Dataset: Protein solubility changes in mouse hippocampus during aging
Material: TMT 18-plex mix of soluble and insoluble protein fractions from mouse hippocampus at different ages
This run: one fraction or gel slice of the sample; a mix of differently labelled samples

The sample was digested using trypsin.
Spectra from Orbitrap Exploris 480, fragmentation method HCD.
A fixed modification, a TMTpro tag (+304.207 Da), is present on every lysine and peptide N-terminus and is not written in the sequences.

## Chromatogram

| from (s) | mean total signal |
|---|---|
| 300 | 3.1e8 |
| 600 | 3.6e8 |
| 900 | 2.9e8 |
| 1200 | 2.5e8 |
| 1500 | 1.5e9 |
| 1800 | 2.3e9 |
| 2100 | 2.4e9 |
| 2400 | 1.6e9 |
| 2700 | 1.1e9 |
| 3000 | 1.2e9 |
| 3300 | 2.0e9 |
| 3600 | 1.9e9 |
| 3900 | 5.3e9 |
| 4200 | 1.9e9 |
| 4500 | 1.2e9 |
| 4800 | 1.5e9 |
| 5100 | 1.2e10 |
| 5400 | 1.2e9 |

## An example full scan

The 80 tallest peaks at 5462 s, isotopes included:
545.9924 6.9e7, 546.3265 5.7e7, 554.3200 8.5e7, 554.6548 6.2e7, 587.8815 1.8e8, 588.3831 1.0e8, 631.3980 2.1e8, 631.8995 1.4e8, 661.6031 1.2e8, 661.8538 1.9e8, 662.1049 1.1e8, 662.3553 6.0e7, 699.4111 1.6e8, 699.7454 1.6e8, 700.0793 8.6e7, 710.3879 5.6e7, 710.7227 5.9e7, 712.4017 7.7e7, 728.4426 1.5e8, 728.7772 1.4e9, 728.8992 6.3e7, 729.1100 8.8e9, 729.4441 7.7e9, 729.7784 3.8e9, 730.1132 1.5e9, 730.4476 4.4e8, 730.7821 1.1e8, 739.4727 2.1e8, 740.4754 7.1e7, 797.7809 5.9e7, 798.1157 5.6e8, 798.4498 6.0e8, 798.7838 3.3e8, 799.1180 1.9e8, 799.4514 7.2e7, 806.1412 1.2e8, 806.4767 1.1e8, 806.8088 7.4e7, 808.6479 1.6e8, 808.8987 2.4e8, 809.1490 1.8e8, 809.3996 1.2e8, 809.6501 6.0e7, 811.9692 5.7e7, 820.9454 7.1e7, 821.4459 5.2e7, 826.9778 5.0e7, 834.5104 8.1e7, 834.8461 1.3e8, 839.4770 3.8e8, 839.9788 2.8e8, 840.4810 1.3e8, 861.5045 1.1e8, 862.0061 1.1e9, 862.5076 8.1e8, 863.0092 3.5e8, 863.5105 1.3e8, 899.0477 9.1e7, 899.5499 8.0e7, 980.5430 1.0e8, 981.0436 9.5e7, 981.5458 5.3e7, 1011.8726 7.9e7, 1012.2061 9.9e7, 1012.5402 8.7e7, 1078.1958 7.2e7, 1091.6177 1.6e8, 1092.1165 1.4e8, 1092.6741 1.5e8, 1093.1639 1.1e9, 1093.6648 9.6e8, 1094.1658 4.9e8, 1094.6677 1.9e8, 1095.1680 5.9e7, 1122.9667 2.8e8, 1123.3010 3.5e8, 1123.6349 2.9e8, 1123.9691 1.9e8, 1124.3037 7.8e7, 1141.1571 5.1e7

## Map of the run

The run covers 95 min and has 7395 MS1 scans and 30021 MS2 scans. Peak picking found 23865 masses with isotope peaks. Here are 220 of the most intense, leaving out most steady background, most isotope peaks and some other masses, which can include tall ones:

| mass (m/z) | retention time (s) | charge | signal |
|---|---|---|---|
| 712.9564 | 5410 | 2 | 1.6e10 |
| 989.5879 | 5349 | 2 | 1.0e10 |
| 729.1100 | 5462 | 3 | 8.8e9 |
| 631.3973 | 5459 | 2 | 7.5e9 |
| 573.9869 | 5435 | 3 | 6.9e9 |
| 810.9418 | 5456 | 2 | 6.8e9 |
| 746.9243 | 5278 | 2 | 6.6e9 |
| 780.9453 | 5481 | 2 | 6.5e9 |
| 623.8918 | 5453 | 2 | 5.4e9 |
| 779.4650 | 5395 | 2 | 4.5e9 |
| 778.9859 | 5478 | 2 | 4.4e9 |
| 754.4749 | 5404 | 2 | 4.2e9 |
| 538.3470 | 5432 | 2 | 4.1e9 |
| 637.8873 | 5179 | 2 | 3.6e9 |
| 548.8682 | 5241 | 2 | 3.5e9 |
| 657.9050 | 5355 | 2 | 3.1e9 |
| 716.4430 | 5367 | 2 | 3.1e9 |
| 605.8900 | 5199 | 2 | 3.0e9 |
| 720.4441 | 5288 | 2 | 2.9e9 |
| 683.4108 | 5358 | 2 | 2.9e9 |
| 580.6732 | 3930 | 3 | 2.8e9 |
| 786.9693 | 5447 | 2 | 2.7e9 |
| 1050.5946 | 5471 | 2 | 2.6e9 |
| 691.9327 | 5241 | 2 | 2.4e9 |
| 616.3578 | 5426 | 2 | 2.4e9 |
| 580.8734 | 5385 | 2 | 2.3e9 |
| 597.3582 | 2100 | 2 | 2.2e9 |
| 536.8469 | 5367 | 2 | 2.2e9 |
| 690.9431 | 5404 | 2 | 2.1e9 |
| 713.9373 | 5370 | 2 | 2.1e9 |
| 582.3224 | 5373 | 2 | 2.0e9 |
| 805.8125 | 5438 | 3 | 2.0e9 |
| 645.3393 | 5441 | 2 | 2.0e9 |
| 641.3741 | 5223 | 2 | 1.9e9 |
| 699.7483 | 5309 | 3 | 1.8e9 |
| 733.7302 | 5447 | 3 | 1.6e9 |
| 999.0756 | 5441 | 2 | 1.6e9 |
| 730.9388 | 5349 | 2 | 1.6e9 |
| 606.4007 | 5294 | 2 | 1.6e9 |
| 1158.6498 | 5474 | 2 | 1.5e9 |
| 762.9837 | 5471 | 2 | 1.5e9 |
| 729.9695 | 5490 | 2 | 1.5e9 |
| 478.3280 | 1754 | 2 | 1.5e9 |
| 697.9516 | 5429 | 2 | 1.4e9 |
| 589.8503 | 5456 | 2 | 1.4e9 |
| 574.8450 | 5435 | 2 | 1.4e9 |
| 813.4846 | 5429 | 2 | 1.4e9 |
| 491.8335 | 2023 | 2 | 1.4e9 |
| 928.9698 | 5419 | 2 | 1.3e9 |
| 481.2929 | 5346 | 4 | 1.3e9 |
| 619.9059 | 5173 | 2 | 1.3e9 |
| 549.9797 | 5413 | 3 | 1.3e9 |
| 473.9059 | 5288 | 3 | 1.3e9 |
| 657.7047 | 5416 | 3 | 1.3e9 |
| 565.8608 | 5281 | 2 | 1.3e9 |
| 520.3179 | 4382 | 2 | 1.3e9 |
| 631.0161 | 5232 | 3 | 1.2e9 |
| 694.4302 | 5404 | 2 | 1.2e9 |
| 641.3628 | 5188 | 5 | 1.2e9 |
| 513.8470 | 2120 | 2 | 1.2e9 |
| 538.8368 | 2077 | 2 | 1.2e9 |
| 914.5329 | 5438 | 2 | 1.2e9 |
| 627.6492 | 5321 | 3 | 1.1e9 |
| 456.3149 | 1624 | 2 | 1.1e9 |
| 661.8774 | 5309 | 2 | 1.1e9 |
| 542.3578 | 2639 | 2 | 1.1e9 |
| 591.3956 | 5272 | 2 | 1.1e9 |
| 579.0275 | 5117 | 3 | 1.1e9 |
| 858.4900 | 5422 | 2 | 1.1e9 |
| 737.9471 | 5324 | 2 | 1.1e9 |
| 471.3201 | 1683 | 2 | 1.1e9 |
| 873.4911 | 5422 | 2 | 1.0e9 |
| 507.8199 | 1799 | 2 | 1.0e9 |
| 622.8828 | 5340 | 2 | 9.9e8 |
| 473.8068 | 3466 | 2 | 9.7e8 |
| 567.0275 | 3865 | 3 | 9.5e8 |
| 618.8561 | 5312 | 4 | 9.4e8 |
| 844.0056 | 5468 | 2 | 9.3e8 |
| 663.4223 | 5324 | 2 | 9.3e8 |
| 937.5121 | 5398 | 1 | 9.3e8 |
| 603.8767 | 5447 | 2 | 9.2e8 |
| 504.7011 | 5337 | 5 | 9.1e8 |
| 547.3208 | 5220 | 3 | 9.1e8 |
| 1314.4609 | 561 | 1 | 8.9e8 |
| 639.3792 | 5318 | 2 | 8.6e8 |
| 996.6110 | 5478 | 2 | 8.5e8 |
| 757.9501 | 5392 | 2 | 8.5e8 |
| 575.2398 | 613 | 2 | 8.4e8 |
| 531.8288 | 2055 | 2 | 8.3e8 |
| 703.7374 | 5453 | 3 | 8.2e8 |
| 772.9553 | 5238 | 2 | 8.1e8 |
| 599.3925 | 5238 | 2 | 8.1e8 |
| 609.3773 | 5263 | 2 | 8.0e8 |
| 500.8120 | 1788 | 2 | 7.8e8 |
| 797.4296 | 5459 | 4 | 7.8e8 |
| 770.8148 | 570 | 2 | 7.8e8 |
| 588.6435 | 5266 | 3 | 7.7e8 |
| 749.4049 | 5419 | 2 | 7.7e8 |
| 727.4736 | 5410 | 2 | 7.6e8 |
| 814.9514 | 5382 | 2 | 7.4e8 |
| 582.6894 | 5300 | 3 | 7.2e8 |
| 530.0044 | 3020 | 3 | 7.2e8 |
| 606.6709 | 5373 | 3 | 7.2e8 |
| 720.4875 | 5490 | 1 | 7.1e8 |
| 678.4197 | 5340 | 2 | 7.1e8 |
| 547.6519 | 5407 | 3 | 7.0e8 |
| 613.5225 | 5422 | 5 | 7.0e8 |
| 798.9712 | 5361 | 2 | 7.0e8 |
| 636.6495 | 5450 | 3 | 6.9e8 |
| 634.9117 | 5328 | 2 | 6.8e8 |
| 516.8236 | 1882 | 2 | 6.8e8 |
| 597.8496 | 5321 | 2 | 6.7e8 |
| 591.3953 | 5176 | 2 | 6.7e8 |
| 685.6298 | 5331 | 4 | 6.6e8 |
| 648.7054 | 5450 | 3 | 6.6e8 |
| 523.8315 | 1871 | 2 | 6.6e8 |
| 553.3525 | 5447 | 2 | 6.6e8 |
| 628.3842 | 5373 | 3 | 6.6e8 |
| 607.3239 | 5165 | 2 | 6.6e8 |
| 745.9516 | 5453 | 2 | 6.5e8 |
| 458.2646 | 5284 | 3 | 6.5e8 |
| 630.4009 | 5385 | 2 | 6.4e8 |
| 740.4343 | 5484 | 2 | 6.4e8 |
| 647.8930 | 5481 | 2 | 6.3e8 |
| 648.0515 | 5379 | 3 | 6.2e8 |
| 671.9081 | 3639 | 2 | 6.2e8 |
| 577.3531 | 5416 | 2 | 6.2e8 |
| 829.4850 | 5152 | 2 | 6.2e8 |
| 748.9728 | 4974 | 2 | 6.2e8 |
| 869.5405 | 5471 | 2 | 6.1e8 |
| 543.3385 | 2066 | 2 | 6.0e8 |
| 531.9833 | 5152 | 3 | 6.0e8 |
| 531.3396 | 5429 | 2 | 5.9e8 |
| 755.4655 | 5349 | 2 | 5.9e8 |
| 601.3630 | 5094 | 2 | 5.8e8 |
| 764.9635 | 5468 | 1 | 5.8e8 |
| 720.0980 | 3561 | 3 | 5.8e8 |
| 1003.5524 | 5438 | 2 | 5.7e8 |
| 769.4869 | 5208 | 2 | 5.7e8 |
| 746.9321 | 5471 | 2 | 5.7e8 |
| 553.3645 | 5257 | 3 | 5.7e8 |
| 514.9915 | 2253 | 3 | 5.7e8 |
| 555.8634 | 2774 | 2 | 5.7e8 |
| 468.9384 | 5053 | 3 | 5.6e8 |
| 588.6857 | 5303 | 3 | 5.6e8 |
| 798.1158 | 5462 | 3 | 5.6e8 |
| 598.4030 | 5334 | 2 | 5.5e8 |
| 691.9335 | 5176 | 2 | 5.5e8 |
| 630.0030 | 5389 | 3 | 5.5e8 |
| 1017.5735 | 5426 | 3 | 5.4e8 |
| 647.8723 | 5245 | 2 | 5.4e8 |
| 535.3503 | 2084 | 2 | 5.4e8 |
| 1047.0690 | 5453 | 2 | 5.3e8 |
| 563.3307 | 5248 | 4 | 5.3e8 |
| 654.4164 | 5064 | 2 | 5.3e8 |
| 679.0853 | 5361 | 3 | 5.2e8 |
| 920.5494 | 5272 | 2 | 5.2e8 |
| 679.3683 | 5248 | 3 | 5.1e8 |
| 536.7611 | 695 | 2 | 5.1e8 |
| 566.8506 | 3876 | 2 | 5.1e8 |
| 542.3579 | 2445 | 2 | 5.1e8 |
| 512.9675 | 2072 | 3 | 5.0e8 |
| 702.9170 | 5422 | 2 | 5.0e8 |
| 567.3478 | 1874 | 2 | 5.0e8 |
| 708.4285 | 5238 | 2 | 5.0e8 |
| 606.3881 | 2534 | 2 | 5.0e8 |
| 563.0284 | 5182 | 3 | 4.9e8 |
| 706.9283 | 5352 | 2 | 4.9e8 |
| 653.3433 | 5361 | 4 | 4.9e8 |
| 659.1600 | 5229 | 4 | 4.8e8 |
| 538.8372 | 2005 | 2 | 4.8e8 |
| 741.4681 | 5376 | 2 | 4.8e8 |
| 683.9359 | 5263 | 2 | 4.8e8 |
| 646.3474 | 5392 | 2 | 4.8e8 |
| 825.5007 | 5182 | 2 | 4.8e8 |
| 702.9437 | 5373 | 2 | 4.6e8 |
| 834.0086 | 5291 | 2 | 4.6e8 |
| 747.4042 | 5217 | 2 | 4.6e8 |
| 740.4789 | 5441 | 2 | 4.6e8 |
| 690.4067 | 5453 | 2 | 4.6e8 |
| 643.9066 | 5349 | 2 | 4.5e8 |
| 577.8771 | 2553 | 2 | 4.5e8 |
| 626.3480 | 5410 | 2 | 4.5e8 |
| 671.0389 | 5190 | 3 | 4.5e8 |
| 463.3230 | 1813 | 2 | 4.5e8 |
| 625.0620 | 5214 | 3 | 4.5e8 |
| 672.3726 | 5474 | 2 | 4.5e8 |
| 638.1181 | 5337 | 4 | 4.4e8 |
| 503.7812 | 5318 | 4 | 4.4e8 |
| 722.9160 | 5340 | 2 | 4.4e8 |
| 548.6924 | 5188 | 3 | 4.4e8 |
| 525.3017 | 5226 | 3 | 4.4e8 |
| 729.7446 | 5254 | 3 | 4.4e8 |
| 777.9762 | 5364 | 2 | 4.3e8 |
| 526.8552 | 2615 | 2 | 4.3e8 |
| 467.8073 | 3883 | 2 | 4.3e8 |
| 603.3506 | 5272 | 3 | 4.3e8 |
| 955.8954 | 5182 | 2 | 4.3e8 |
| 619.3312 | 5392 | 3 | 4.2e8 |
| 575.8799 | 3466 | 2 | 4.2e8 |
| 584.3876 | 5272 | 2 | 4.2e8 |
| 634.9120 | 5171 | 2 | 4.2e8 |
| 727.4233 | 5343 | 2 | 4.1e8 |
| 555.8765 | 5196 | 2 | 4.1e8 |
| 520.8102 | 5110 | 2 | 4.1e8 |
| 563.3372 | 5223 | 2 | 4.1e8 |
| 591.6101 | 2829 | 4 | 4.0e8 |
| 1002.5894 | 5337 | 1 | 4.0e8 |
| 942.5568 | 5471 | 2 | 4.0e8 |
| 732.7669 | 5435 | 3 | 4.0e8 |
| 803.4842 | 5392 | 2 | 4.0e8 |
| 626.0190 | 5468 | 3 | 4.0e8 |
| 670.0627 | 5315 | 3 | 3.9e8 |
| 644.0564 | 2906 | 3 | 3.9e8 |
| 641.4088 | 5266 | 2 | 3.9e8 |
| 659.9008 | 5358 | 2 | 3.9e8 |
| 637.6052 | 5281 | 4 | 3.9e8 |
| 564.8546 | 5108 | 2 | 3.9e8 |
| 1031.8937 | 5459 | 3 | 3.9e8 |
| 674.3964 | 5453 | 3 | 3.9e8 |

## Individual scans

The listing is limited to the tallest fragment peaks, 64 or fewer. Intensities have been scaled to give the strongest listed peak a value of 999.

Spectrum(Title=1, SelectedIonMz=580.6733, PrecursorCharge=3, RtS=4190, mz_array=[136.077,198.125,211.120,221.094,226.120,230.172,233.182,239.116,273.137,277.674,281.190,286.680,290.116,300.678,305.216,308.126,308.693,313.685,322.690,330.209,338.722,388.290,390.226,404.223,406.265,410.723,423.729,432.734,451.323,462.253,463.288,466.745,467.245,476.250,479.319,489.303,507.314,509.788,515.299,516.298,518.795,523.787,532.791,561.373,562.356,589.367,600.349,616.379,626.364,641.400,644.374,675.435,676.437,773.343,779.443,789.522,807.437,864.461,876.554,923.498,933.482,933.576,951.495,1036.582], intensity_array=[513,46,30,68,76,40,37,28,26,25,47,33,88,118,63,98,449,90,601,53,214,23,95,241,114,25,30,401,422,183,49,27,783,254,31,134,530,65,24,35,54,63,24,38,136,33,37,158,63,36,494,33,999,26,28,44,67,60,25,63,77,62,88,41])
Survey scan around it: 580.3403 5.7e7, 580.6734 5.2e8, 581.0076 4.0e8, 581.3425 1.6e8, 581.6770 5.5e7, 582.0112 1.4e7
Matches:
1. TTHYGSLPQK, probability 99%
Assigned peaks: 136.077 is immonium Y, 198.125 is int(PQ-CO), 211.120 is int(TH-CO), 221.094 is int(YG), 226.120 is int(PQ), 239.116 is int(TH), 290.116 is int(YGS-H2O), 305.216 is whole tag, 308.126 is int(YGS), 313.685 is b3-H2O(2+), 322.690 is b3(2+), 330.209 is y3-NH3(2+), 338.722 is y3(2+), 404.223 is b4(2+), 406.265 is b1, 423.729 is b5-H2O(2+), 432.734 is b5(2+), 451.323 is y1, 467.245 is b6-H2O(2+), 476.250 is b6(2+), 479.319 is a2, 489.303 is b2-H2O, 507.314 is b2, 523.787 is b7-H2O(2+), 532.791 is b7(2+), 561.373 is y2-H2O, 562.356 is y2-NH3, 616.379 is a3, 626.364 is b3-H2O, 644.374 is b3, 676.437 is y3, 779.443 is a4, 789.522 is y4, 807.437 is b4, 864.461 is b5, 876.554 is y5, 923.498 is a6, 933.482 is b6-H2O, 933.576 is y6, 951.495 is b6

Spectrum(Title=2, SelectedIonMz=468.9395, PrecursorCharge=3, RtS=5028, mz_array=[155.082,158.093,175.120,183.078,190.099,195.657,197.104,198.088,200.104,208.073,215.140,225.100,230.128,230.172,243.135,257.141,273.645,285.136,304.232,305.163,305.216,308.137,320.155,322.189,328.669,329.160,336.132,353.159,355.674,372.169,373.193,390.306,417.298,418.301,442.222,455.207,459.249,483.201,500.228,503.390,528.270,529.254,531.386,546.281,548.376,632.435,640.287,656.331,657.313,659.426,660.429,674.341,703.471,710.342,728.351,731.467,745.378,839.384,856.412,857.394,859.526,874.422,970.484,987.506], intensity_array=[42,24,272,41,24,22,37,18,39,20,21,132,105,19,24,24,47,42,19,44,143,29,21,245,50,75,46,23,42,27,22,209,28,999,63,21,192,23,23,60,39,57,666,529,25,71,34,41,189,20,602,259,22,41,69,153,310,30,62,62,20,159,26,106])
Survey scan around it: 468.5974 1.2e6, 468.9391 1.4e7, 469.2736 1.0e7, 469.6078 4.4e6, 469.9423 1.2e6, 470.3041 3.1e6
Matches:
1. LLEAQSHFR, probability 99%
Assigned peaks: 158.093 is y1-NH3, 175.120 is y1, 197.104 is int(SH-CO), 200.104 is int(AQ), 215.140 is int(LE-CO), 225.100 is int(SH), 230.128 is y3(2+), 243.135 is int(LE), 257.141 is int(HF-CO), 273.645 is y4(2+), 285.136 is int(HF), 305.163 is y2-NH3, 305.216 is whole tag, 322.189 is y2, 328.669 is y5-H2O(2+), 329.160 is y5-NH3(2+), 353.159 is int(QSH), 372.169 is int(SHF), 373.193 is y6(2+), 390.306 is a1, 418.301 is b1, 442.222 is y3-NH3, 459.249 is y3, 500.228 is int(QSHF), 503.390 is a2, 528.270 is y4-H2O, 529.254 is y4-NH3, 531.386 is b2, 546.281 is y4, 632.435 is a3, 656.331 is y5-H2O, 657.313 is y5-NH3, 660.429 is b3, 674.341 is y5, 703.471 is a4, 728.351 is y6-NH3, 731.467 is b4, 745.378 is y6, 856.412 is y7-H2O, 857.394 is y7-NH3, 859.526 is b5, 874.422 is y7, 970.484 is y8-NH3, 987.506 is y8

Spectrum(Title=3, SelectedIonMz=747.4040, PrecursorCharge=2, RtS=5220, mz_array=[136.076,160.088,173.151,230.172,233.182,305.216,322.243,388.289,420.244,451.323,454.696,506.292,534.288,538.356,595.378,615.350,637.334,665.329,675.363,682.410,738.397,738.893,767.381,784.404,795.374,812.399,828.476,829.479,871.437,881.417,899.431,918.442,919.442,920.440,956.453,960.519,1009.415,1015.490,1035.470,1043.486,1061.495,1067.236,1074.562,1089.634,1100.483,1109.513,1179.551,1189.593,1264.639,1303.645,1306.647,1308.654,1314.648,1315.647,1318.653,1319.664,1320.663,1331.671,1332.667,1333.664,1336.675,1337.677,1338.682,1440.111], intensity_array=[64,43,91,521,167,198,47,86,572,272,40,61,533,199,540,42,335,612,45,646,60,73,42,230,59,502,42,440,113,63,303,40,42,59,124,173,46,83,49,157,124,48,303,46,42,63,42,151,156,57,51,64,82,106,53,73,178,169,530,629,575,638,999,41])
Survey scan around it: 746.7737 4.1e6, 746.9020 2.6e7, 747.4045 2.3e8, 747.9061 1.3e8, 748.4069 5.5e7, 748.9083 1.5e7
Matches:
1. DNMFSGSK, probability 99%
Assigned peaks: 305.216 is whole tag, 420.244 is b1, 451.323 is y1, 506.292 is a2, 534.288 is b2, 538.356 is y2, 595.378 is y3, 637.334 is a3, 665.329 is b3, 682.410 is y4, 738.397 is p-H2O(2+), 738.893 is p-NH3(2+), 784.404 is a4, 795.374 is b4-NH3, 812.399 is b4, 829.479 is y5, 871.437 is a5, 881.417 is b5-H2O, 899.431 is b5, 956.453 is b6, 960.519 is y6, 1015.490 is a7, 1043.486 is b7, 1074.562 is y7

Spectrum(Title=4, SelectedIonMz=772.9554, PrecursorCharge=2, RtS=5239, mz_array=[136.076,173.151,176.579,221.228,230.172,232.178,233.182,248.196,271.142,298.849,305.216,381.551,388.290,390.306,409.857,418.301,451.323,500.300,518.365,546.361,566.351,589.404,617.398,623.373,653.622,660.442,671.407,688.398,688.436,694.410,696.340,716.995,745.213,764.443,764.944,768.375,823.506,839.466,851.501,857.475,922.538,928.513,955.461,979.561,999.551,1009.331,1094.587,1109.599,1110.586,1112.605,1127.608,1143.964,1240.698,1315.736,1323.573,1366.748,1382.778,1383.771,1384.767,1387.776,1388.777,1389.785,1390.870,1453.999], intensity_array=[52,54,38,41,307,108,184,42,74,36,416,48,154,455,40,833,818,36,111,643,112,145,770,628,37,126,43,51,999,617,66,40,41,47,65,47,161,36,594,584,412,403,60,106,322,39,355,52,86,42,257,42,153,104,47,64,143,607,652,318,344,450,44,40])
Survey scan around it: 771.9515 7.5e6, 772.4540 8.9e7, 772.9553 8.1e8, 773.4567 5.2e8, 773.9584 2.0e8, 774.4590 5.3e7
Matches:
1. LQAAYAGDK, probability 99%
Assigned peaks: 136.076 is immonium Y, 271.142 is int(QAA), 305.216 is whole tag, 390.306 is a1, 418.301 is b1, 451.323 is y1, 518.365 is a2, 546.361 is b2, 566.351 is y2, 589.404 is a3, 617.398 is b3, 623.373 is y3, 660.442 is a4, 671.407 is b4-NH3, 688.436 is b4, 694.410 is y4, 764.443 is p-NH3(2+), 764.944 is p-NH3(2+)+i, 823.506 is a5, 839.466 is y5-H2O, 851.501 is b5, 857.475 is y5, 922.538 is b6, 928.513 is y6, 979.561 is b7, 999.551 is y7, 1094.587 is b8, 1109.599 is y8-H2O, 1110.586 is y8-NH3, 1127.608 is y8

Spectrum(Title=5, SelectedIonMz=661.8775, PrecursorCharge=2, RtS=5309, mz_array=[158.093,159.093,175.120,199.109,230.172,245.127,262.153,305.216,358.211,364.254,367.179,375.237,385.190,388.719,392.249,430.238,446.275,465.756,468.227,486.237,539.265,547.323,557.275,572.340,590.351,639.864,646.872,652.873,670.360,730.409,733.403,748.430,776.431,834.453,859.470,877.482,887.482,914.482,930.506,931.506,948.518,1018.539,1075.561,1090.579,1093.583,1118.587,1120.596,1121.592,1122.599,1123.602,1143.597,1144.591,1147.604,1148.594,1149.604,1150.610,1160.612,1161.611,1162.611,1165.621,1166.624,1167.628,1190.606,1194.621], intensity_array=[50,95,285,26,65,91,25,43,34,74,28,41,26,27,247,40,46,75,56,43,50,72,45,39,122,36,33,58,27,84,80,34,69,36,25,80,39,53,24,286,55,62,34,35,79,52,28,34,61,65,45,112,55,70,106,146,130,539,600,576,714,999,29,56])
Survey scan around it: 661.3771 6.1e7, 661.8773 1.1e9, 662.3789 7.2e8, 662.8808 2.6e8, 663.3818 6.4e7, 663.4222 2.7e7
Matches:
1. SPTWTALSR, probability 99%
Assigned peaks: 158.093 is y1-NH3, 159.093 is immonium W, 175.120 is y1, 245.127 is y2-NH3, 262.153 is y2, 305.216 is whole tag, 358.211 is y3-NH3, 364.254 is a1, 367.179 is int(PTW-H2O), 375.237 is y3, 385.190 is int(PTW), 392.249 is b1, 446.275 is y4, 486.237 is int(PTWT), 547.323 is y5, 557.275 is int(PTWTA), 572.340 is b3-H2O, 590.351 is b3, 652.873 is p-H2O(2+), 670.360 is int(PTWTAL), 733.403 is y6, 776.431 is b4, 834.453 is y7, 859.470 is b5-H2O, 877.482 is b5, 914.482 is y8-NH3, 930.506 is b6-H2O, 931.506 is y8, 948.518 is b6

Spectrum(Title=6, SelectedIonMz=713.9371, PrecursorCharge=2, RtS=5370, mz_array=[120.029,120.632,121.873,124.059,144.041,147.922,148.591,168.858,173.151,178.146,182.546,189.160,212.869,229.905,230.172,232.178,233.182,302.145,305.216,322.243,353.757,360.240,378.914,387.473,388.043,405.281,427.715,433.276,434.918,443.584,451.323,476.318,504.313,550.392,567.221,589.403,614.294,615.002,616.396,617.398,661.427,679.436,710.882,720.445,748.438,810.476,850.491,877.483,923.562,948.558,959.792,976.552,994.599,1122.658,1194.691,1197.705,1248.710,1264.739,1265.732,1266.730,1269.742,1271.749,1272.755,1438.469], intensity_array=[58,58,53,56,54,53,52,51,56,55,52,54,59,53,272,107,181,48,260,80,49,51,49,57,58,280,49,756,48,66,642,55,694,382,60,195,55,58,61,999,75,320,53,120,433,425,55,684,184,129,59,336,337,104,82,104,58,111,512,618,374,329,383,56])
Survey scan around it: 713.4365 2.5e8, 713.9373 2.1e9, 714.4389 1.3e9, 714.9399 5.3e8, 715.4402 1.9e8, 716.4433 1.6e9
Matches:
1. QALMEVK, probability 99%
Assigned peaks: 305.216 is whole tag, 405.281 is a1, 433.276 is b1, 451.323 is y1, 476.318 is a2, 504.313 is b2, 550.392 is y2, 589.403 is a3, 617.398 is b3, 661.427 is y3-H2O, 679.436 is y3, 720.445 is a4, 748.438 is b4, 810.476 is y4, 877.483 is b5, 923.562 is y5, 948.558 is a6, 976.552 is b6, 994.599 is y6

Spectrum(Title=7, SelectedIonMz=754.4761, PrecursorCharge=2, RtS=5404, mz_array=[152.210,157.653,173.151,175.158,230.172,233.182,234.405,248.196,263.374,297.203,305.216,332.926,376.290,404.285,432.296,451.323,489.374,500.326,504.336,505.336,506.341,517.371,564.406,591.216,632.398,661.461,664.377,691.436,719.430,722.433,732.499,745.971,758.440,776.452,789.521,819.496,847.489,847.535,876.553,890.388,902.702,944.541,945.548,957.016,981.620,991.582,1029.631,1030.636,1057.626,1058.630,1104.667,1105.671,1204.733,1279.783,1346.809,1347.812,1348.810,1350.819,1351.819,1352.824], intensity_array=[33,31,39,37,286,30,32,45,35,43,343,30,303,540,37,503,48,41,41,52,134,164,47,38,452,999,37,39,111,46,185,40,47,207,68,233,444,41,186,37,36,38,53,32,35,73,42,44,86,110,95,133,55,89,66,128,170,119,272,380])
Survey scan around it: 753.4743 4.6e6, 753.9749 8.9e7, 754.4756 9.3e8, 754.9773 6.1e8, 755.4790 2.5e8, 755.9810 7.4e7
Matches:
1. VLDSGAPIK, probability 99%
Assigned peaks: 305.216 is whole tag, 376.290 is a1, 404.285 is b1, 451.323 is y1, 489.374 is a2, 517.371 is b2, 564.406 is y2, 632.398 is b3, 661.461 is y3, 691.436 is a4, 719.430 is b4, 732.499 is y4, 758.440 is b5-H2O, 776.452 is b5, 789.521 is y5, 819.496 is a6, 847.489 is b6, 876.553 is y6, 944.541 is b7, 991.582 is y7, 1029.631 is a8, 1030.636 is a8+i, 1057.626 is b8, 1058.630 is b8+i, 1104.667 is y8

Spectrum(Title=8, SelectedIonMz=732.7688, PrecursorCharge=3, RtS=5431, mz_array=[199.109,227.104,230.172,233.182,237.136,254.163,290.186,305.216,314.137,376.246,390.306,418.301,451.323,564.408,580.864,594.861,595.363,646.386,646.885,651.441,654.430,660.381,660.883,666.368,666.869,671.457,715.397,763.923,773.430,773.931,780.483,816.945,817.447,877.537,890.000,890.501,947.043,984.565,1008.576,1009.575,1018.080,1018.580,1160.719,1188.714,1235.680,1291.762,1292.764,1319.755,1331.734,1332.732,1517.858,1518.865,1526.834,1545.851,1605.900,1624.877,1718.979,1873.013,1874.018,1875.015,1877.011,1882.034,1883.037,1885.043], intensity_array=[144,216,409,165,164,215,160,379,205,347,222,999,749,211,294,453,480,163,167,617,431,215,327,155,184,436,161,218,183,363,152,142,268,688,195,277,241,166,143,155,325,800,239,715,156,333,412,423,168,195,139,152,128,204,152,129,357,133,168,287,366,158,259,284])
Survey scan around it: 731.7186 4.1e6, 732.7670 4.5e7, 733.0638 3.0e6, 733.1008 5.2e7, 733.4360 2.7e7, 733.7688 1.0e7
Matches:
1. LPRPPPPEMPESLK, probability 99%
Assigned peaks: 199.109 is int(PE-CO), 227.104 is int(PE), 254.163 is int(PR), 305.216 is whole tag, 314.137 is int(PES), 376.246 is b4-NH3(2+), 390.306 is a1, 418.301 is b1, 451.323 is y1, 564.408 is y2, 594.861 is b8(2+), 595.363 is b8(2+)+i, 651.441 is y3, 654.430 is b3-NH3, 660.381 is b9(2+), 660.883 is b9(2+)+i, 666.368 is y9(2+), 666.869 is y9(2+)+i, 671.457 is b3, 773.430 is b11(2+), 780.483 is y4, 816.945 is b12(2+), 817.447 is b12(2+)+i, 877.537 is y5, 890.000 is y13(2+), 890.501 is y13(2+)+i, 1008.576 is y6, 1009.575 is y6+i, 1160.719 is a8, 1188.714 is b8, 1291.762 is a9, 1292.764 is a9+i, 1319.755 is b9, 1331.734 is y9, 1332.732 is y9+i, 1517.858 is a11, 1518.865 is a11+i, 1545.851 is b11

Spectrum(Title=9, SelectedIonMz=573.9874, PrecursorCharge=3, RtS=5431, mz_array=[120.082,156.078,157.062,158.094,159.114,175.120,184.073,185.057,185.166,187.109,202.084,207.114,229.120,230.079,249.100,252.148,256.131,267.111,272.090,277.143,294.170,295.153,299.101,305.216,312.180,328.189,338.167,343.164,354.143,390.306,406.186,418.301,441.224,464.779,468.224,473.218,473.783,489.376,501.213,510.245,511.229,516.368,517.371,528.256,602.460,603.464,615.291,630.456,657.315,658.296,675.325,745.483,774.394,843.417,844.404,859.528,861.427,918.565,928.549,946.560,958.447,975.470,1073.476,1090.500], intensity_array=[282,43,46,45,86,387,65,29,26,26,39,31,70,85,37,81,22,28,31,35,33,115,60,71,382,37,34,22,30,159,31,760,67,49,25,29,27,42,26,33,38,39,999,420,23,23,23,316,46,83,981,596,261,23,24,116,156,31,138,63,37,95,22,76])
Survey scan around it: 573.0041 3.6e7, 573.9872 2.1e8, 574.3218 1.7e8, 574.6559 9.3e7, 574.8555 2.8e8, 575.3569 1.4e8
Matches:
1. IVLDNSVFSEHR, probability 99%
Assigned peaks: 120.082 is immonium F, 158.094 is y1-NH3, 159.114 is int(SV-CO), 175.120 is y1, 184.073 is int(NS-H2O), 187.109 is int(SV), 202.084 is int(NS), 229.120 is int(LD), 230.079 is int(DN), 249.100 is int(EH-H2O), 267.111 is int(EH), 294.170 is y2-H2O, 295.153 is y2-NH3, 305.216 is whole tag, 312.180 is y2, 328.189 is int(VLD), 338.167 is y5(2+), 343.164 is int(LDN), 354.143 is int(SEH), 390.306 is a1, 418.301 is b1, 441.224 is y3, 489.376 is a2, 501.213 is int(FSEH), 510.245 is y4-H2O, 511.229 is y4-NH3, 517.371 is b2, 528.256 is y4, 602.460 is a3, 630.456 is b3, 657.315 is y5-H2O, 658.296 is y5-NH3, 675.325 is y5, 745.483 is b4, 774.394 is y6, 843.417 is y7-H2O, 844.404 is y7-NH3, 859.528 is b5, 861.427 is y7, 918.565 is a6, 928.549 is b6-H2O, 946.560 is b6, 958.447 is y8-NH3, 975.470 is y8, 1073.476 is y9-NH3, 1090.500 is y9

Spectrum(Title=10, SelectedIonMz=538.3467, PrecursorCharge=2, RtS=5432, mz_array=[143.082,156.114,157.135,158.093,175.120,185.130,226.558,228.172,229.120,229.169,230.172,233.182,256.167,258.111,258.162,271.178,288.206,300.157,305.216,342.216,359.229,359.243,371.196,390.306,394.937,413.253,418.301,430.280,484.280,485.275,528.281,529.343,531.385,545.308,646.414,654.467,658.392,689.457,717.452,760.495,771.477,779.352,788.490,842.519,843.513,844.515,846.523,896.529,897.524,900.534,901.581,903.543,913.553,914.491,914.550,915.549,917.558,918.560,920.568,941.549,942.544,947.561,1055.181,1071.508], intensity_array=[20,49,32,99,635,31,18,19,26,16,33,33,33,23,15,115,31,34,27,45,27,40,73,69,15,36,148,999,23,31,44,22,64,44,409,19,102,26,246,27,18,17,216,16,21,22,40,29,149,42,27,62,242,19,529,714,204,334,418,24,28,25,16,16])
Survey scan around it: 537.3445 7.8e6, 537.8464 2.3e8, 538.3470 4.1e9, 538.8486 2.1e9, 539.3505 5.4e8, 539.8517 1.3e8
Matches:
1. IIDAALR, probability 99%
Assigned peaks: 143.082 is int(AA), 157.135 is int(AL-CO), 158.093 is y1-NH3, 175.120 is y1, 185.130 is int(AL), 229.120 is int(ID), 256.167 is int(AAL), 258.111 is int(DAA), 271.178 is y2-NH3, 288.206 is y2, 300.157 is int(IDA), 305.216 is whole tag, 342.216 is y3-NH3, 359.243 is y3, 371.196 is int(IDAA), 390.306 is a1, 413.253 is y4-NH3, 418.301 is b1, 430.280 is y4, 528.281 is y5-NH3, 529.343 is p-H2O(2+), 531.385 is b2, 545.308 is y5, 646.414 is b3, 658.392 is y6, 689.457 is a4, 717.452 is b4, 760.495 is a5, 788.490 is b5, 901.581 is b6

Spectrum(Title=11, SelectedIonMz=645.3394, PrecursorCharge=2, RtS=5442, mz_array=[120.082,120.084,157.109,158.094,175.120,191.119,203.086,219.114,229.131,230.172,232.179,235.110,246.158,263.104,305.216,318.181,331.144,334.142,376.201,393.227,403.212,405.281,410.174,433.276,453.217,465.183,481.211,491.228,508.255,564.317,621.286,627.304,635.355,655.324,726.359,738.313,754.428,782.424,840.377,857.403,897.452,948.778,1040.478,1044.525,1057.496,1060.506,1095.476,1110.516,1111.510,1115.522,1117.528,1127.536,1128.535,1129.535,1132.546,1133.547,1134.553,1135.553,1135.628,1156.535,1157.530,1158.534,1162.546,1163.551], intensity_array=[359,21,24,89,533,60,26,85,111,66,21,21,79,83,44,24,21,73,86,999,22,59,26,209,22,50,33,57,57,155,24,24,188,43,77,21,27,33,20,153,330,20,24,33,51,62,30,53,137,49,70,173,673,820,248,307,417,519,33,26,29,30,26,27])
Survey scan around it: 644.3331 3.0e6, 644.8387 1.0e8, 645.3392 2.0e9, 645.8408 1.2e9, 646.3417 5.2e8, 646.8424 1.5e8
Matches:
1. QMAFDFAR, probability 99%
Assigned peaks: 120.082 is immonium F, 157.109 is y1-H2O, 158.094 is y1-NH3, 175.120 is y1, 191.119 is int(AF-CO), 203.086 is int(MA), 219.114 is int(AF), 229.131 is y2-NH3, 235.110 is int(FD-CO), 246.158 is y2, 263.104 is int(FD), 305.216 is whole tag, 334.142 is int(AFD), 376.201 is y3-NH3, 393.227 is y3, 405.281 is a1, 410.174 is int(FDF), 433.276 is b1, 465.183 is int(MAFD), 481.211 is int(AFDF), 491.228 is y4-NH3, 508.255 is y4, 564.317 is b2, 635.355 is b3, 655.324 is y5, 726.359 is y6, 754.428 is a4, 782.424 is b4, 840.377 is y7-NH3, 857.403 is y7, 897.452 is b5, 1044.525 is b6

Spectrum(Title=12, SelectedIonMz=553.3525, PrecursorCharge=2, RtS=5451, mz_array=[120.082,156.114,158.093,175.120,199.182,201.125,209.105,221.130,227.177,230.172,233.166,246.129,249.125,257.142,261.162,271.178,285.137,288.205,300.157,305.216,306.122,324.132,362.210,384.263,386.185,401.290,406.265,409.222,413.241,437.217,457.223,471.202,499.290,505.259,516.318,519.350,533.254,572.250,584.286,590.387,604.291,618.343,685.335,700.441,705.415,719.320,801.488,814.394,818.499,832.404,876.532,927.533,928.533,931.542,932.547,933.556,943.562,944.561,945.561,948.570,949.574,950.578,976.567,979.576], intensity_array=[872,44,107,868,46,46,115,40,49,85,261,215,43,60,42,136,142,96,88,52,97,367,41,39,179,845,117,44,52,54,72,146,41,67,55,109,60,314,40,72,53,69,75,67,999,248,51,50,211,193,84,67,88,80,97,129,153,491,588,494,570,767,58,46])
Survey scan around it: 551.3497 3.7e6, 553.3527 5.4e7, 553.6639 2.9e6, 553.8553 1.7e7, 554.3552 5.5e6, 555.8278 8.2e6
Matches:
1. TIADIIR, probability 90%
2. TLADLIR, probability 10%
I/L variants: identical fragment masses.
Assigned peaks for the first candidate: 158.093 is y1-NH3, 175.120 is y1, 271.178 is y2-NH3, 288.205 is y2, 300.157 is int(IAD), 305.216 is whole tag, 384.263 is y3-NH3, 401.290 is y3, 406.265 is b1, 413.241 is int(IADI), 499.290 is y4-NH3, 516.318 is y4, 519.350 is b2, 590.387 is b3, 700.441 is y6, 705.415 is b4, 818.499 is b5

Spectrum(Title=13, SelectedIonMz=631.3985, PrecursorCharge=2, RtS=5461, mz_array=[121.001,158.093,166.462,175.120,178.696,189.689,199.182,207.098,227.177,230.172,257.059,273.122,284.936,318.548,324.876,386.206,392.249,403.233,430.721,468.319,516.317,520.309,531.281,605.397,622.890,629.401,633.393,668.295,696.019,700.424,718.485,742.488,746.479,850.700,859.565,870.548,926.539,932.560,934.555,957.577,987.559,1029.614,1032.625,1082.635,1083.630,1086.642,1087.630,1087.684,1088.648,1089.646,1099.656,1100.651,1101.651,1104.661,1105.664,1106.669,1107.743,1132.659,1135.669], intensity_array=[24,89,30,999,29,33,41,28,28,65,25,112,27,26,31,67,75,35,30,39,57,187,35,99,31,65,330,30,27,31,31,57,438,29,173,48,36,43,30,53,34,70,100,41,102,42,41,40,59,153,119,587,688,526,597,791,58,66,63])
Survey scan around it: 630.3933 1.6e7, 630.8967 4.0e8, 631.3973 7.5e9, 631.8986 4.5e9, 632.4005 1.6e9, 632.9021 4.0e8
Matches:
1. SQLLILDR, probability 50%
2. SQLLIIDR, probability 50%
I/L variants: identical fragment masses.
Assigned peaks for the first candidate: 158.093 is y1-NH3, 175.120 is y1, 273.122 is y2-NH3, 386.206 is y3-NH3, 392.249 is b1, 403.233 is y3, 468.319 is int(QLLI), 516.317 is y4, 520.309 is b2, 605.397 is a3, 622.890 is p-NH3(2+), 629.401 is y5, 633.393 is b3, 718.485 is a4, 742.488 is y6, 746.479 is b4, 859.565 is b5, 870.548 is y7, 1087.684 is b7

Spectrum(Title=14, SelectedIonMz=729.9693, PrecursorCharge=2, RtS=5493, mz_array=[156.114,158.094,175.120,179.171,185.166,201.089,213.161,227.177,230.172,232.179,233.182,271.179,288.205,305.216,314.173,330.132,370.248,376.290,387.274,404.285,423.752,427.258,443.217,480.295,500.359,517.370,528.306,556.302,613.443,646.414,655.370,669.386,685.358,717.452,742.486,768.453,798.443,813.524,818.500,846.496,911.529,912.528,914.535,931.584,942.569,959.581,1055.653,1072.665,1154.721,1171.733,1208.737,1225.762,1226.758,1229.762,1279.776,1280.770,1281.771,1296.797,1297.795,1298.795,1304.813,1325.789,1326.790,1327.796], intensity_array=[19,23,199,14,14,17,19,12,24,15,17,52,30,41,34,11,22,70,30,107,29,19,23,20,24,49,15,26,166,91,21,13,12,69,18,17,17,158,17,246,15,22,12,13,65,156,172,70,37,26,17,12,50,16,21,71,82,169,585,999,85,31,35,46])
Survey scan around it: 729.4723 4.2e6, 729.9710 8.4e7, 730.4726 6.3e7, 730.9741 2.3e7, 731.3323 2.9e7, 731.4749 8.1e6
Matches:
1. VLEAELLVLR, probability 99%
Assigned peaks: 158.094 is y1-NH3, 175.120 is y1, 271.179 is y2-NH3, 288.205 is y2, 305.216 is whole tag, 314.173 is int(LEA), 330.132 is int(EAE), 370.248 is y3-NH3, 376.290 is a1, 387.274 is y3, 404.285 is b1, 427.258 is int(AELL), 443.217 is int(LEAE), 500.359 is y4, 517.370 is b2, 613.443 is y5, 646.414 is b3, 717.452 is b4, 742.486 is y6, 813.524 is y7, 818.500 is a5, 846.496 is b5, 931.584 is a6, 942.569 is y8, 959.581 is b6, 1055.653 is y9, 1072.665 is b7, 1171.733 is b8

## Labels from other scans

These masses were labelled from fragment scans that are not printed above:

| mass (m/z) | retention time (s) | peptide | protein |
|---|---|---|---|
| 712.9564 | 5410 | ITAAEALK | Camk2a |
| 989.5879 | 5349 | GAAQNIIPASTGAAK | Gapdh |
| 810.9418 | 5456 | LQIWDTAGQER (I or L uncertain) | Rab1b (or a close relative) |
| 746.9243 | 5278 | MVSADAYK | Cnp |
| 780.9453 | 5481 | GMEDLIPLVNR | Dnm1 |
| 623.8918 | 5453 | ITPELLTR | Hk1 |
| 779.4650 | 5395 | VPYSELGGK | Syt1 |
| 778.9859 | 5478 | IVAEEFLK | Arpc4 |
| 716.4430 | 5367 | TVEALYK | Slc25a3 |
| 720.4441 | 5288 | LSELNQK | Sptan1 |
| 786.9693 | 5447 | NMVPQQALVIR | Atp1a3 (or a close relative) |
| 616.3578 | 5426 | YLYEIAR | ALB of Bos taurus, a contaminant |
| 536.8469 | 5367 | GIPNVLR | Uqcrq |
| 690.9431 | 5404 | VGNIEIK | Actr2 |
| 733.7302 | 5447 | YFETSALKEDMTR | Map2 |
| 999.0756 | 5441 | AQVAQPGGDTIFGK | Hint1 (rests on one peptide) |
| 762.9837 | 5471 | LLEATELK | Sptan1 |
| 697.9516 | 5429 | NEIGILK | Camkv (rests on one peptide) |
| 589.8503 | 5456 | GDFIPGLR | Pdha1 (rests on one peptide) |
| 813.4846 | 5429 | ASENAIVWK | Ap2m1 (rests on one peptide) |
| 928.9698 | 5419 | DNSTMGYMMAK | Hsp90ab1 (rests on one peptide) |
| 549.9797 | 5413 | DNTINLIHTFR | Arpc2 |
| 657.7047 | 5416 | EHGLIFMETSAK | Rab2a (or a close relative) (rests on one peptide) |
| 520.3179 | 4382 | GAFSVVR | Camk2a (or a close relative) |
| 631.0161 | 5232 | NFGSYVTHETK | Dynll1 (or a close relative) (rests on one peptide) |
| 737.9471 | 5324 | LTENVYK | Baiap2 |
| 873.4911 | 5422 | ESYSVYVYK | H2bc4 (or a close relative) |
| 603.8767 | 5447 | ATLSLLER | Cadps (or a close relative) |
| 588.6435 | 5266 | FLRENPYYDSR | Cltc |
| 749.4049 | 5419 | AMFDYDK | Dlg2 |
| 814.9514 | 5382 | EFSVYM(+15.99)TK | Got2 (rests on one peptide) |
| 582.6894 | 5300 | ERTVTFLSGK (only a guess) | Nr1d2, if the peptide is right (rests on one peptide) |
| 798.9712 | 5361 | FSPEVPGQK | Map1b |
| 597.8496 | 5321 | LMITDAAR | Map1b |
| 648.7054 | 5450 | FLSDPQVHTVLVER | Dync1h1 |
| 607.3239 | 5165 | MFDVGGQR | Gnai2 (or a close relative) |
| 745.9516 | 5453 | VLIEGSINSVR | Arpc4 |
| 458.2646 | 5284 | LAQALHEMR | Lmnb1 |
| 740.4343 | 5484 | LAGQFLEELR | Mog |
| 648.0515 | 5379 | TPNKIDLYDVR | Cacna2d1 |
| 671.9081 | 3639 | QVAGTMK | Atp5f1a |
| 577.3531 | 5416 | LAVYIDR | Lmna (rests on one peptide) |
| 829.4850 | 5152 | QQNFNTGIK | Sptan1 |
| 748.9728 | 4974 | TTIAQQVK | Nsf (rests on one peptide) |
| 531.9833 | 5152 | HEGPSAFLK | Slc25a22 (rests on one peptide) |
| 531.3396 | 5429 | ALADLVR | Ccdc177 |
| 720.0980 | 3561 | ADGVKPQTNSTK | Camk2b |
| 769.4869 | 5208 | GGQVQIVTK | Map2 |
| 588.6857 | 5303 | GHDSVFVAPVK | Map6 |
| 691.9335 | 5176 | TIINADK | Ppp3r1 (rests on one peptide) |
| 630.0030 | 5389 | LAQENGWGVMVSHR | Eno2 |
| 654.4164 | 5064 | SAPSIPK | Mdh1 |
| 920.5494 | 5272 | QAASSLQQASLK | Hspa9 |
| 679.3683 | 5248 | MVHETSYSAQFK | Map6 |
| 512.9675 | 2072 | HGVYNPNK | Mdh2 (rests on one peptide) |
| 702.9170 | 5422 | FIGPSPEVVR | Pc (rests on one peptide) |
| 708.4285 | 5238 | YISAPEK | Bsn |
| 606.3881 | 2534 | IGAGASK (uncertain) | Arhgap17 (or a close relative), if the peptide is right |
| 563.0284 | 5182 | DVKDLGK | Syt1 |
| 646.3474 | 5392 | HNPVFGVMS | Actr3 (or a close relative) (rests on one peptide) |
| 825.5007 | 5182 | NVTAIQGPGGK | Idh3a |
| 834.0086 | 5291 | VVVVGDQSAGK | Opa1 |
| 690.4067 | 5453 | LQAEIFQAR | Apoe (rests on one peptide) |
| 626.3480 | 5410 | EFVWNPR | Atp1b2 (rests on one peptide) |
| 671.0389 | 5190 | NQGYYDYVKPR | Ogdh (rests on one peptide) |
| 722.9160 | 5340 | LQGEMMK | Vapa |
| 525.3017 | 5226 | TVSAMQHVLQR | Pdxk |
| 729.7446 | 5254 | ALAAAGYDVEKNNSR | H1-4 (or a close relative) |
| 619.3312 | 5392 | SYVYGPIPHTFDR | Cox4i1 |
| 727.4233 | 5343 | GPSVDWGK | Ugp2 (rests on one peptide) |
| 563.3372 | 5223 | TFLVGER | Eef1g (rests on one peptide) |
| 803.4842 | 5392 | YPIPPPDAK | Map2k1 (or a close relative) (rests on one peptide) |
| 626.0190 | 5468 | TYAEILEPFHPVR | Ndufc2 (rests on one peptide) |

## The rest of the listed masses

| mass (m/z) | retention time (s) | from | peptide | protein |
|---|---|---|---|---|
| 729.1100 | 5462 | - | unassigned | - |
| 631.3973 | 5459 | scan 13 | SQLLILDR (I or L uncertain) | Stxbp1 (or a close relative) |
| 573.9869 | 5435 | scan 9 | IVLDNSVFSEHR | Cltc |
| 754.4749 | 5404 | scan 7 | VLDSGAPIK | Atp5f1b |
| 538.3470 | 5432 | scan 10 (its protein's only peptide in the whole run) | IIDAALR | Cox5a (rests on one peptide) |
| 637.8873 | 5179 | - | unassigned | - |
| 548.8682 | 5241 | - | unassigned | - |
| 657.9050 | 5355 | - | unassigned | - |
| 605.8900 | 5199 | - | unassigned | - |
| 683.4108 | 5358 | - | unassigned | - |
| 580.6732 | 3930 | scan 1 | TTHYGSLPQK | Mbp (or a close relative) |
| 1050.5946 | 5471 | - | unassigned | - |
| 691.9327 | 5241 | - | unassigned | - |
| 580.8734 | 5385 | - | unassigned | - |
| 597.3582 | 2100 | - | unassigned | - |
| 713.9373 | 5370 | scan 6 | QALMEVK | Hk1 |
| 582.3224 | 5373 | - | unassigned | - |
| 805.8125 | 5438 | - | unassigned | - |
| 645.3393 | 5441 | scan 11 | QMAFDFAR | Snap91 |
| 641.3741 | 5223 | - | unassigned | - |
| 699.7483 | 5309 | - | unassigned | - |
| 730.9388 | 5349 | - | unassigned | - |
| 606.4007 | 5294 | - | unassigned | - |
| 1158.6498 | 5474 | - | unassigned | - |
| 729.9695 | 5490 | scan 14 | VLEAELLVLR | Nefl |
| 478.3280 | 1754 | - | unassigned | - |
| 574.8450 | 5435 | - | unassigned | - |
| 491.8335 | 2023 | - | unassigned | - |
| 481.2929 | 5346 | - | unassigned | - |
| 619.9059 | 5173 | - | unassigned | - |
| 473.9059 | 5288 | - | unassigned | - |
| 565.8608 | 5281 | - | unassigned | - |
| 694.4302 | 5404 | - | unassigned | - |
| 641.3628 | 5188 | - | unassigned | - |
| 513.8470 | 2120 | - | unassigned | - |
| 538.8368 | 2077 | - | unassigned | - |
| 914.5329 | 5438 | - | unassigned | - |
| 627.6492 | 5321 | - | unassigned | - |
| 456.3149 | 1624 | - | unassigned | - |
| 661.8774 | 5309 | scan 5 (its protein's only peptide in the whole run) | SPTWTALSR | Atp1a2 (rests on one peptide) |
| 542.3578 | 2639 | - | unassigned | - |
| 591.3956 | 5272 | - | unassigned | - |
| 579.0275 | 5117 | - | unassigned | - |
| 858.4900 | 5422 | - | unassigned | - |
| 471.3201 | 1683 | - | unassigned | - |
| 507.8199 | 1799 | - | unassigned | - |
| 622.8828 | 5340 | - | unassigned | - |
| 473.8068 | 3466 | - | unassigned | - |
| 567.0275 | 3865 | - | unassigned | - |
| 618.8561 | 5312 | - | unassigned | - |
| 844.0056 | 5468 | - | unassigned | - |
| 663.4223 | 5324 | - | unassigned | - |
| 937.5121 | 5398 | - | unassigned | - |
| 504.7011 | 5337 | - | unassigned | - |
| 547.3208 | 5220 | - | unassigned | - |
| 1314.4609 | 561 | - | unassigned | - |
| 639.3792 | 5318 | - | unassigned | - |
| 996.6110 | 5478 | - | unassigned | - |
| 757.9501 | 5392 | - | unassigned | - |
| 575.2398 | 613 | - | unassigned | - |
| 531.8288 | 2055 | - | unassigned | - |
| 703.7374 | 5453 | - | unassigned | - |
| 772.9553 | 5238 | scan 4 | LQAAYAGDK | Sptbn1 |
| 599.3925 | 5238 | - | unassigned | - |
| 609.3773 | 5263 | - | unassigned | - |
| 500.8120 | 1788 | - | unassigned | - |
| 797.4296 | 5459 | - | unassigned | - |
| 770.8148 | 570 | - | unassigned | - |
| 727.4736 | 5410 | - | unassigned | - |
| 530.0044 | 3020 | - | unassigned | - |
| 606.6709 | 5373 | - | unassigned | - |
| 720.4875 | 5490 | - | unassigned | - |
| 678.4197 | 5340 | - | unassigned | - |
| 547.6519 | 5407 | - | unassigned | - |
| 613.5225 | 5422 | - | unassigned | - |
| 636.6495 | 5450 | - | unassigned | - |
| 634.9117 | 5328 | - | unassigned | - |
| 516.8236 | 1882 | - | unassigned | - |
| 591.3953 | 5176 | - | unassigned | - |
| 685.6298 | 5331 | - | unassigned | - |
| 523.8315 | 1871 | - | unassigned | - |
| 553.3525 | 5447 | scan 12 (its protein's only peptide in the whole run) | TIADIIR | Cct3 (or a close relative) (rests on one peptide) |
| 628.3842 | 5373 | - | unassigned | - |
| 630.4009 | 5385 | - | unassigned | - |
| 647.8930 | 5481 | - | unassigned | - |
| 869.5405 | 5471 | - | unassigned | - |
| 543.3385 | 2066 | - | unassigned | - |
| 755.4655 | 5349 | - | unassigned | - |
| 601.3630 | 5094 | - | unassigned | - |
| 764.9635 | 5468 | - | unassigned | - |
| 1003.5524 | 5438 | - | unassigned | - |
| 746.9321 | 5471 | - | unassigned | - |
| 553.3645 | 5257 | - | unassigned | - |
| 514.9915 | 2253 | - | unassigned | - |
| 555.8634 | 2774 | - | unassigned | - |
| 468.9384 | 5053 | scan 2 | LLEAQSHFR | Sptan1 |
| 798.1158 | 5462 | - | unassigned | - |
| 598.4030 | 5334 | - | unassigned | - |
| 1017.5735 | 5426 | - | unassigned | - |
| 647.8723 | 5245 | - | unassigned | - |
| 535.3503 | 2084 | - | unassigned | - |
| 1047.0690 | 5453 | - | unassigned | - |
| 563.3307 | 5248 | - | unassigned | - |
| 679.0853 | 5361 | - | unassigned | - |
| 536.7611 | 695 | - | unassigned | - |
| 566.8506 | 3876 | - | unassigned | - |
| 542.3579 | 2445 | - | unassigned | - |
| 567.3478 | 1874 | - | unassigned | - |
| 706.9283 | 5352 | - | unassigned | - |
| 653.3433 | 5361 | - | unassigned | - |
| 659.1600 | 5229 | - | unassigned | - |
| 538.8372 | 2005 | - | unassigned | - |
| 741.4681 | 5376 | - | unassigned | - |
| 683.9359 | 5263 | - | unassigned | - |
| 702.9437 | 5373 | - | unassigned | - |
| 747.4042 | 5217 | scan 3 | DNMFSGSK | Gpi |
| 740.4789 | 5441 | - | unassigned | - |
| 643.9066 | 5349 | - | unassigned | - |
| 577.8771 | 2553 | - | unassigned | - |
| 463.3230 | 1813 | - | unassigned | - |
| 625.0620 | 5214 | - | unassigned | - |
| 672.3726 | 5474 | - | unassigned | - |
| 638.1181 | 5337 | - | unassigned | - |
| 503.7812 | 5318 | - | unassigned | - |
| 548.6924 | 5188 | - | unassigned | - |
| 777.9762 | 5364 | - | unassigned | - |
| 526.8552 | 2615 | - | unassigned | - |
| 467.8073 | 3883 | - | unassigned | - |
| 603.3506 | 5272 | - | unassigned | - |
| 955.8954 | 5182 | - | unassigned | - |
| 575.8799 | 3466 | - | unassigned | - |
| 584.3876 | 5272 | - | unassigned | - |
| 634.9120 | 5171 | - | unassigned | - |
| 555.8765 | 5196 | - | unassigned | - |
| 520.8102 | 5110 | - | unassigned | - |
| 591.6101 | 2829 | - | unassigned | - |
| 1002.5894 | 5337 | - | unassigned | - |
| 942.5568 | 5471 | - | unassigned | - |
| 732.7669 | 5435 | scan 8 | LPRPPPPEMPESLK | Slc25a3 |
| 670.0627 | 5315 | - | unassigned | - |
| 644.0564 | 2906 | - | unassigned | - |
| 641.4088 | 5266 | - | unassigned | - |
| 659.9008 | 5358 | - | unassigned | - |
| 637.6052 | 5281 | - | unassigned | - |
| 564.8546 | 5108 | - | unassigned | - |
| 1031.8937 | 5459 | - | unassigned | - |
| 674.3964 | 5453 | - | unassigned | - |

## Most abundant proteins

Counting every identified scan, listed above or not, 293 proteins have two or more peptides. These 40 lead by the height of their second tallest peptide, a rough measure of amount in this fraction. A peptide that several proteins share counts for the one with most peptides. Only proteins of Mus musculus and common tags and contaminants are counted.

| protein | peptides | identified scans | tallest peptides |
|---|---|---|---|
| Hexokinase-1 (Hk1, P17710) | 7 | 17 | 5.4e9 2.1e9 3.4e8 |
| Spectrin alpha chain, non-erythrocytic 1 (Sptan1, P16546) | 6 | 33 | 2.9e9 1.5e9 6.2e8 |
| Calcium/calmodulin-dependent protein kinase type II subunit alpha (Camk2a, P11798) | 2 | 17 | 1.6e10 1.3e9 |
| Clathrin heavy chain 1 (Cltc, Q68FD5) | 6 | 16 | 6.9e9 7.7e8 3.8e8 |
| Actin-related protein 2/3 complex subunit 2 (Arpc2, Q9CVB6) | 2 | 4 | 1.3e9 6.8e8 |
| Microtubule-associated protein 1B (Map1b, P14873) | 5 | 16 | 7.0e8 6.7e8 9.5e7 |
| Actin-related protein 2/3 complex subunit 4 (Arpc4, P59999) | 2 | 2 | 4.4e9 6.5e8 |
| Microtubule-associated protein 2 (Map2, P20357) | 4 | 6 | 1.6e9 5.7e8 1.2e7 |
| Malate dehydrogenase, cytoplasmic (Mdh1, P14152) | 3 | 8 | 1.0e9 5.3e8 3.8e8 |
| Microtubule-associated protein 6 (Map6, Q7TSJ2) | 2 | 8 | 5.6e8 5.1e8 |
| Synaptotagmin-1 (Syt1, P46096) | 4 | 9 | 4.5e9 4.9e8 1.8e7 |
| Sodium/potassium-transporting ATPase subunit alpha-3 (Atp1a3, Q6PIC6) | 6 | 32 | 2.7e9 4.8e8 2.9e8 |
| Histone H1.4 (H1-4, P43274) (or a close relative) | 3 | 18 | 4.5e8 4.4e8 2.0e8 |
| Solute carrier family 25 member 3 (Slc25a3, Q8VEM8) | 2 | 4 | 3.1e9 4.0e8 |
| Calcium/calmodulin-dependent protein kinase type II subunit beta (Camk2b, P28652) | 2 | 32 | 5.8e8 3.1e8 |
| Limbic system-associated membrane protein (Lsamp, Q8BLK3) | 2 | 2 | 5.1e8 3.1e8 |
| ATP synthase peripheral stalk subunit b, mitochondrial (Atp5pb, Q9CQQ7) | 3 | 18 | 3.8e8 2.6e8 7.5e7 |
| Pyruvate kinase PKM (Pkm, P52480) | 2 | 3 | 1.4e9 2.6e8 |
| Plectin (Plec, Q9QXS1) | 9 | 12 | 2.9e8 2.4e8 5.1e7 |
| Voltage-dependent calcium channel subunit alpha-2/delta-1 (Cacna2d1, O08532) | 2 | 3 | 6.2e8 2.2e8 |
| 2',3'-cyclic-nucleotide 3'-phosphodiesterase (Cnp, P16330) | 2 | 63 | 6.6e9 2.1e8 |
| Pyridoxal kinase (Pdxk, Q8K183) | 2 | 9 | 4.4e8 2.0e8 |
| Cytoplasmic FMR1-interacting protein 2 (Cyfip2, Q5SQX6) | 3 | 3 | 3.3e8 2.0e8 2.1e6 |
| Succinate-semialdehyde dehydrogenase, mitochondrial (Aldh5a1, Q8BWF0) | 3 | 16 | 2.4e8 1.9e8 5.0e6 |
| Neurofilament medium polypeptide (Nefm, P08553) | 3 | 12 | 2.5e8 1.9e8 1.6e6 |
| Dynamin-like GTPase OPA1, mitochondrial (Opa1, P58281) | 2 | 3 | 4.6e8 1.9e8 |
| Protein bassoon (Bsn, O88737) | 6 | 14 | 5.0e8 1.7e8 2.7e7 |
| Acetyl-CoA acetyltransferase, mitochondrial (Acat1, Q8QZT1) | 2 | 8 | 2.5e8 1.7e8 |
| Albumin (ALB, P02769, Bos taurus), a common contaminant | 2 | 3 | 2.4e9 1.7e8 |
| Dynamin-1 (Dnm1, P39053) | 4 | 12 | 6.5e9 1.6e8 2.6e7 |
| Neurofilament light polypeptide (Nefl, P08551) | 2 | 2 | 1.5e9 1.5e8 |
| Glyceraldehyde-3-phosphate dehydrogenase (Gapdh, P16858) | 2 | 11 | 1.0e10 1.4e8 |
| Kinesin heavy chain isoform 5C (Kif5c, P28738) | 4 | 6 | 1.5e8 1.3e8 5.9e6 |
| Spectrin beta chain, non-erythrocytic 1 (Sptbn1, Q62261) | 4 | 4 | 8.1e8 1.3e8 1.4e7 |
| ADP/ATP translocase 1 (Slc25a4, P48962) (or a close relative) | 3 | 95 | 2.1e8 1.2e8 1.1e7 |
| Ras/Rap GTPase-activating protein SynGAP (Syngap1, F6SEU4) | 3 | 11 | 2.0e8 1.2e8 1.1e8 |
| WD repeat-containing protein 1 (Wdr1, O88342) | 3 | 8 | 1.4e8 1.2e8 1.0e8 |
| Cytochrome c oxidase subunit 4 isoform 1, mitochondrial (Cox4i1, P19783) | 3 | 4 | 4.2e8 1.1e8 9.7e7 |
| Ubiquitin-ribosomal protein eS31 fusion protein (Rps27a, P62983) (or a close relative) | 2 | 2 | 9.6e9 1.0e8 |
| Myosin-9 (Myh9, Q8VDD5) | 4 | 7 | 1.5e8 9.9e7 7.5e7 |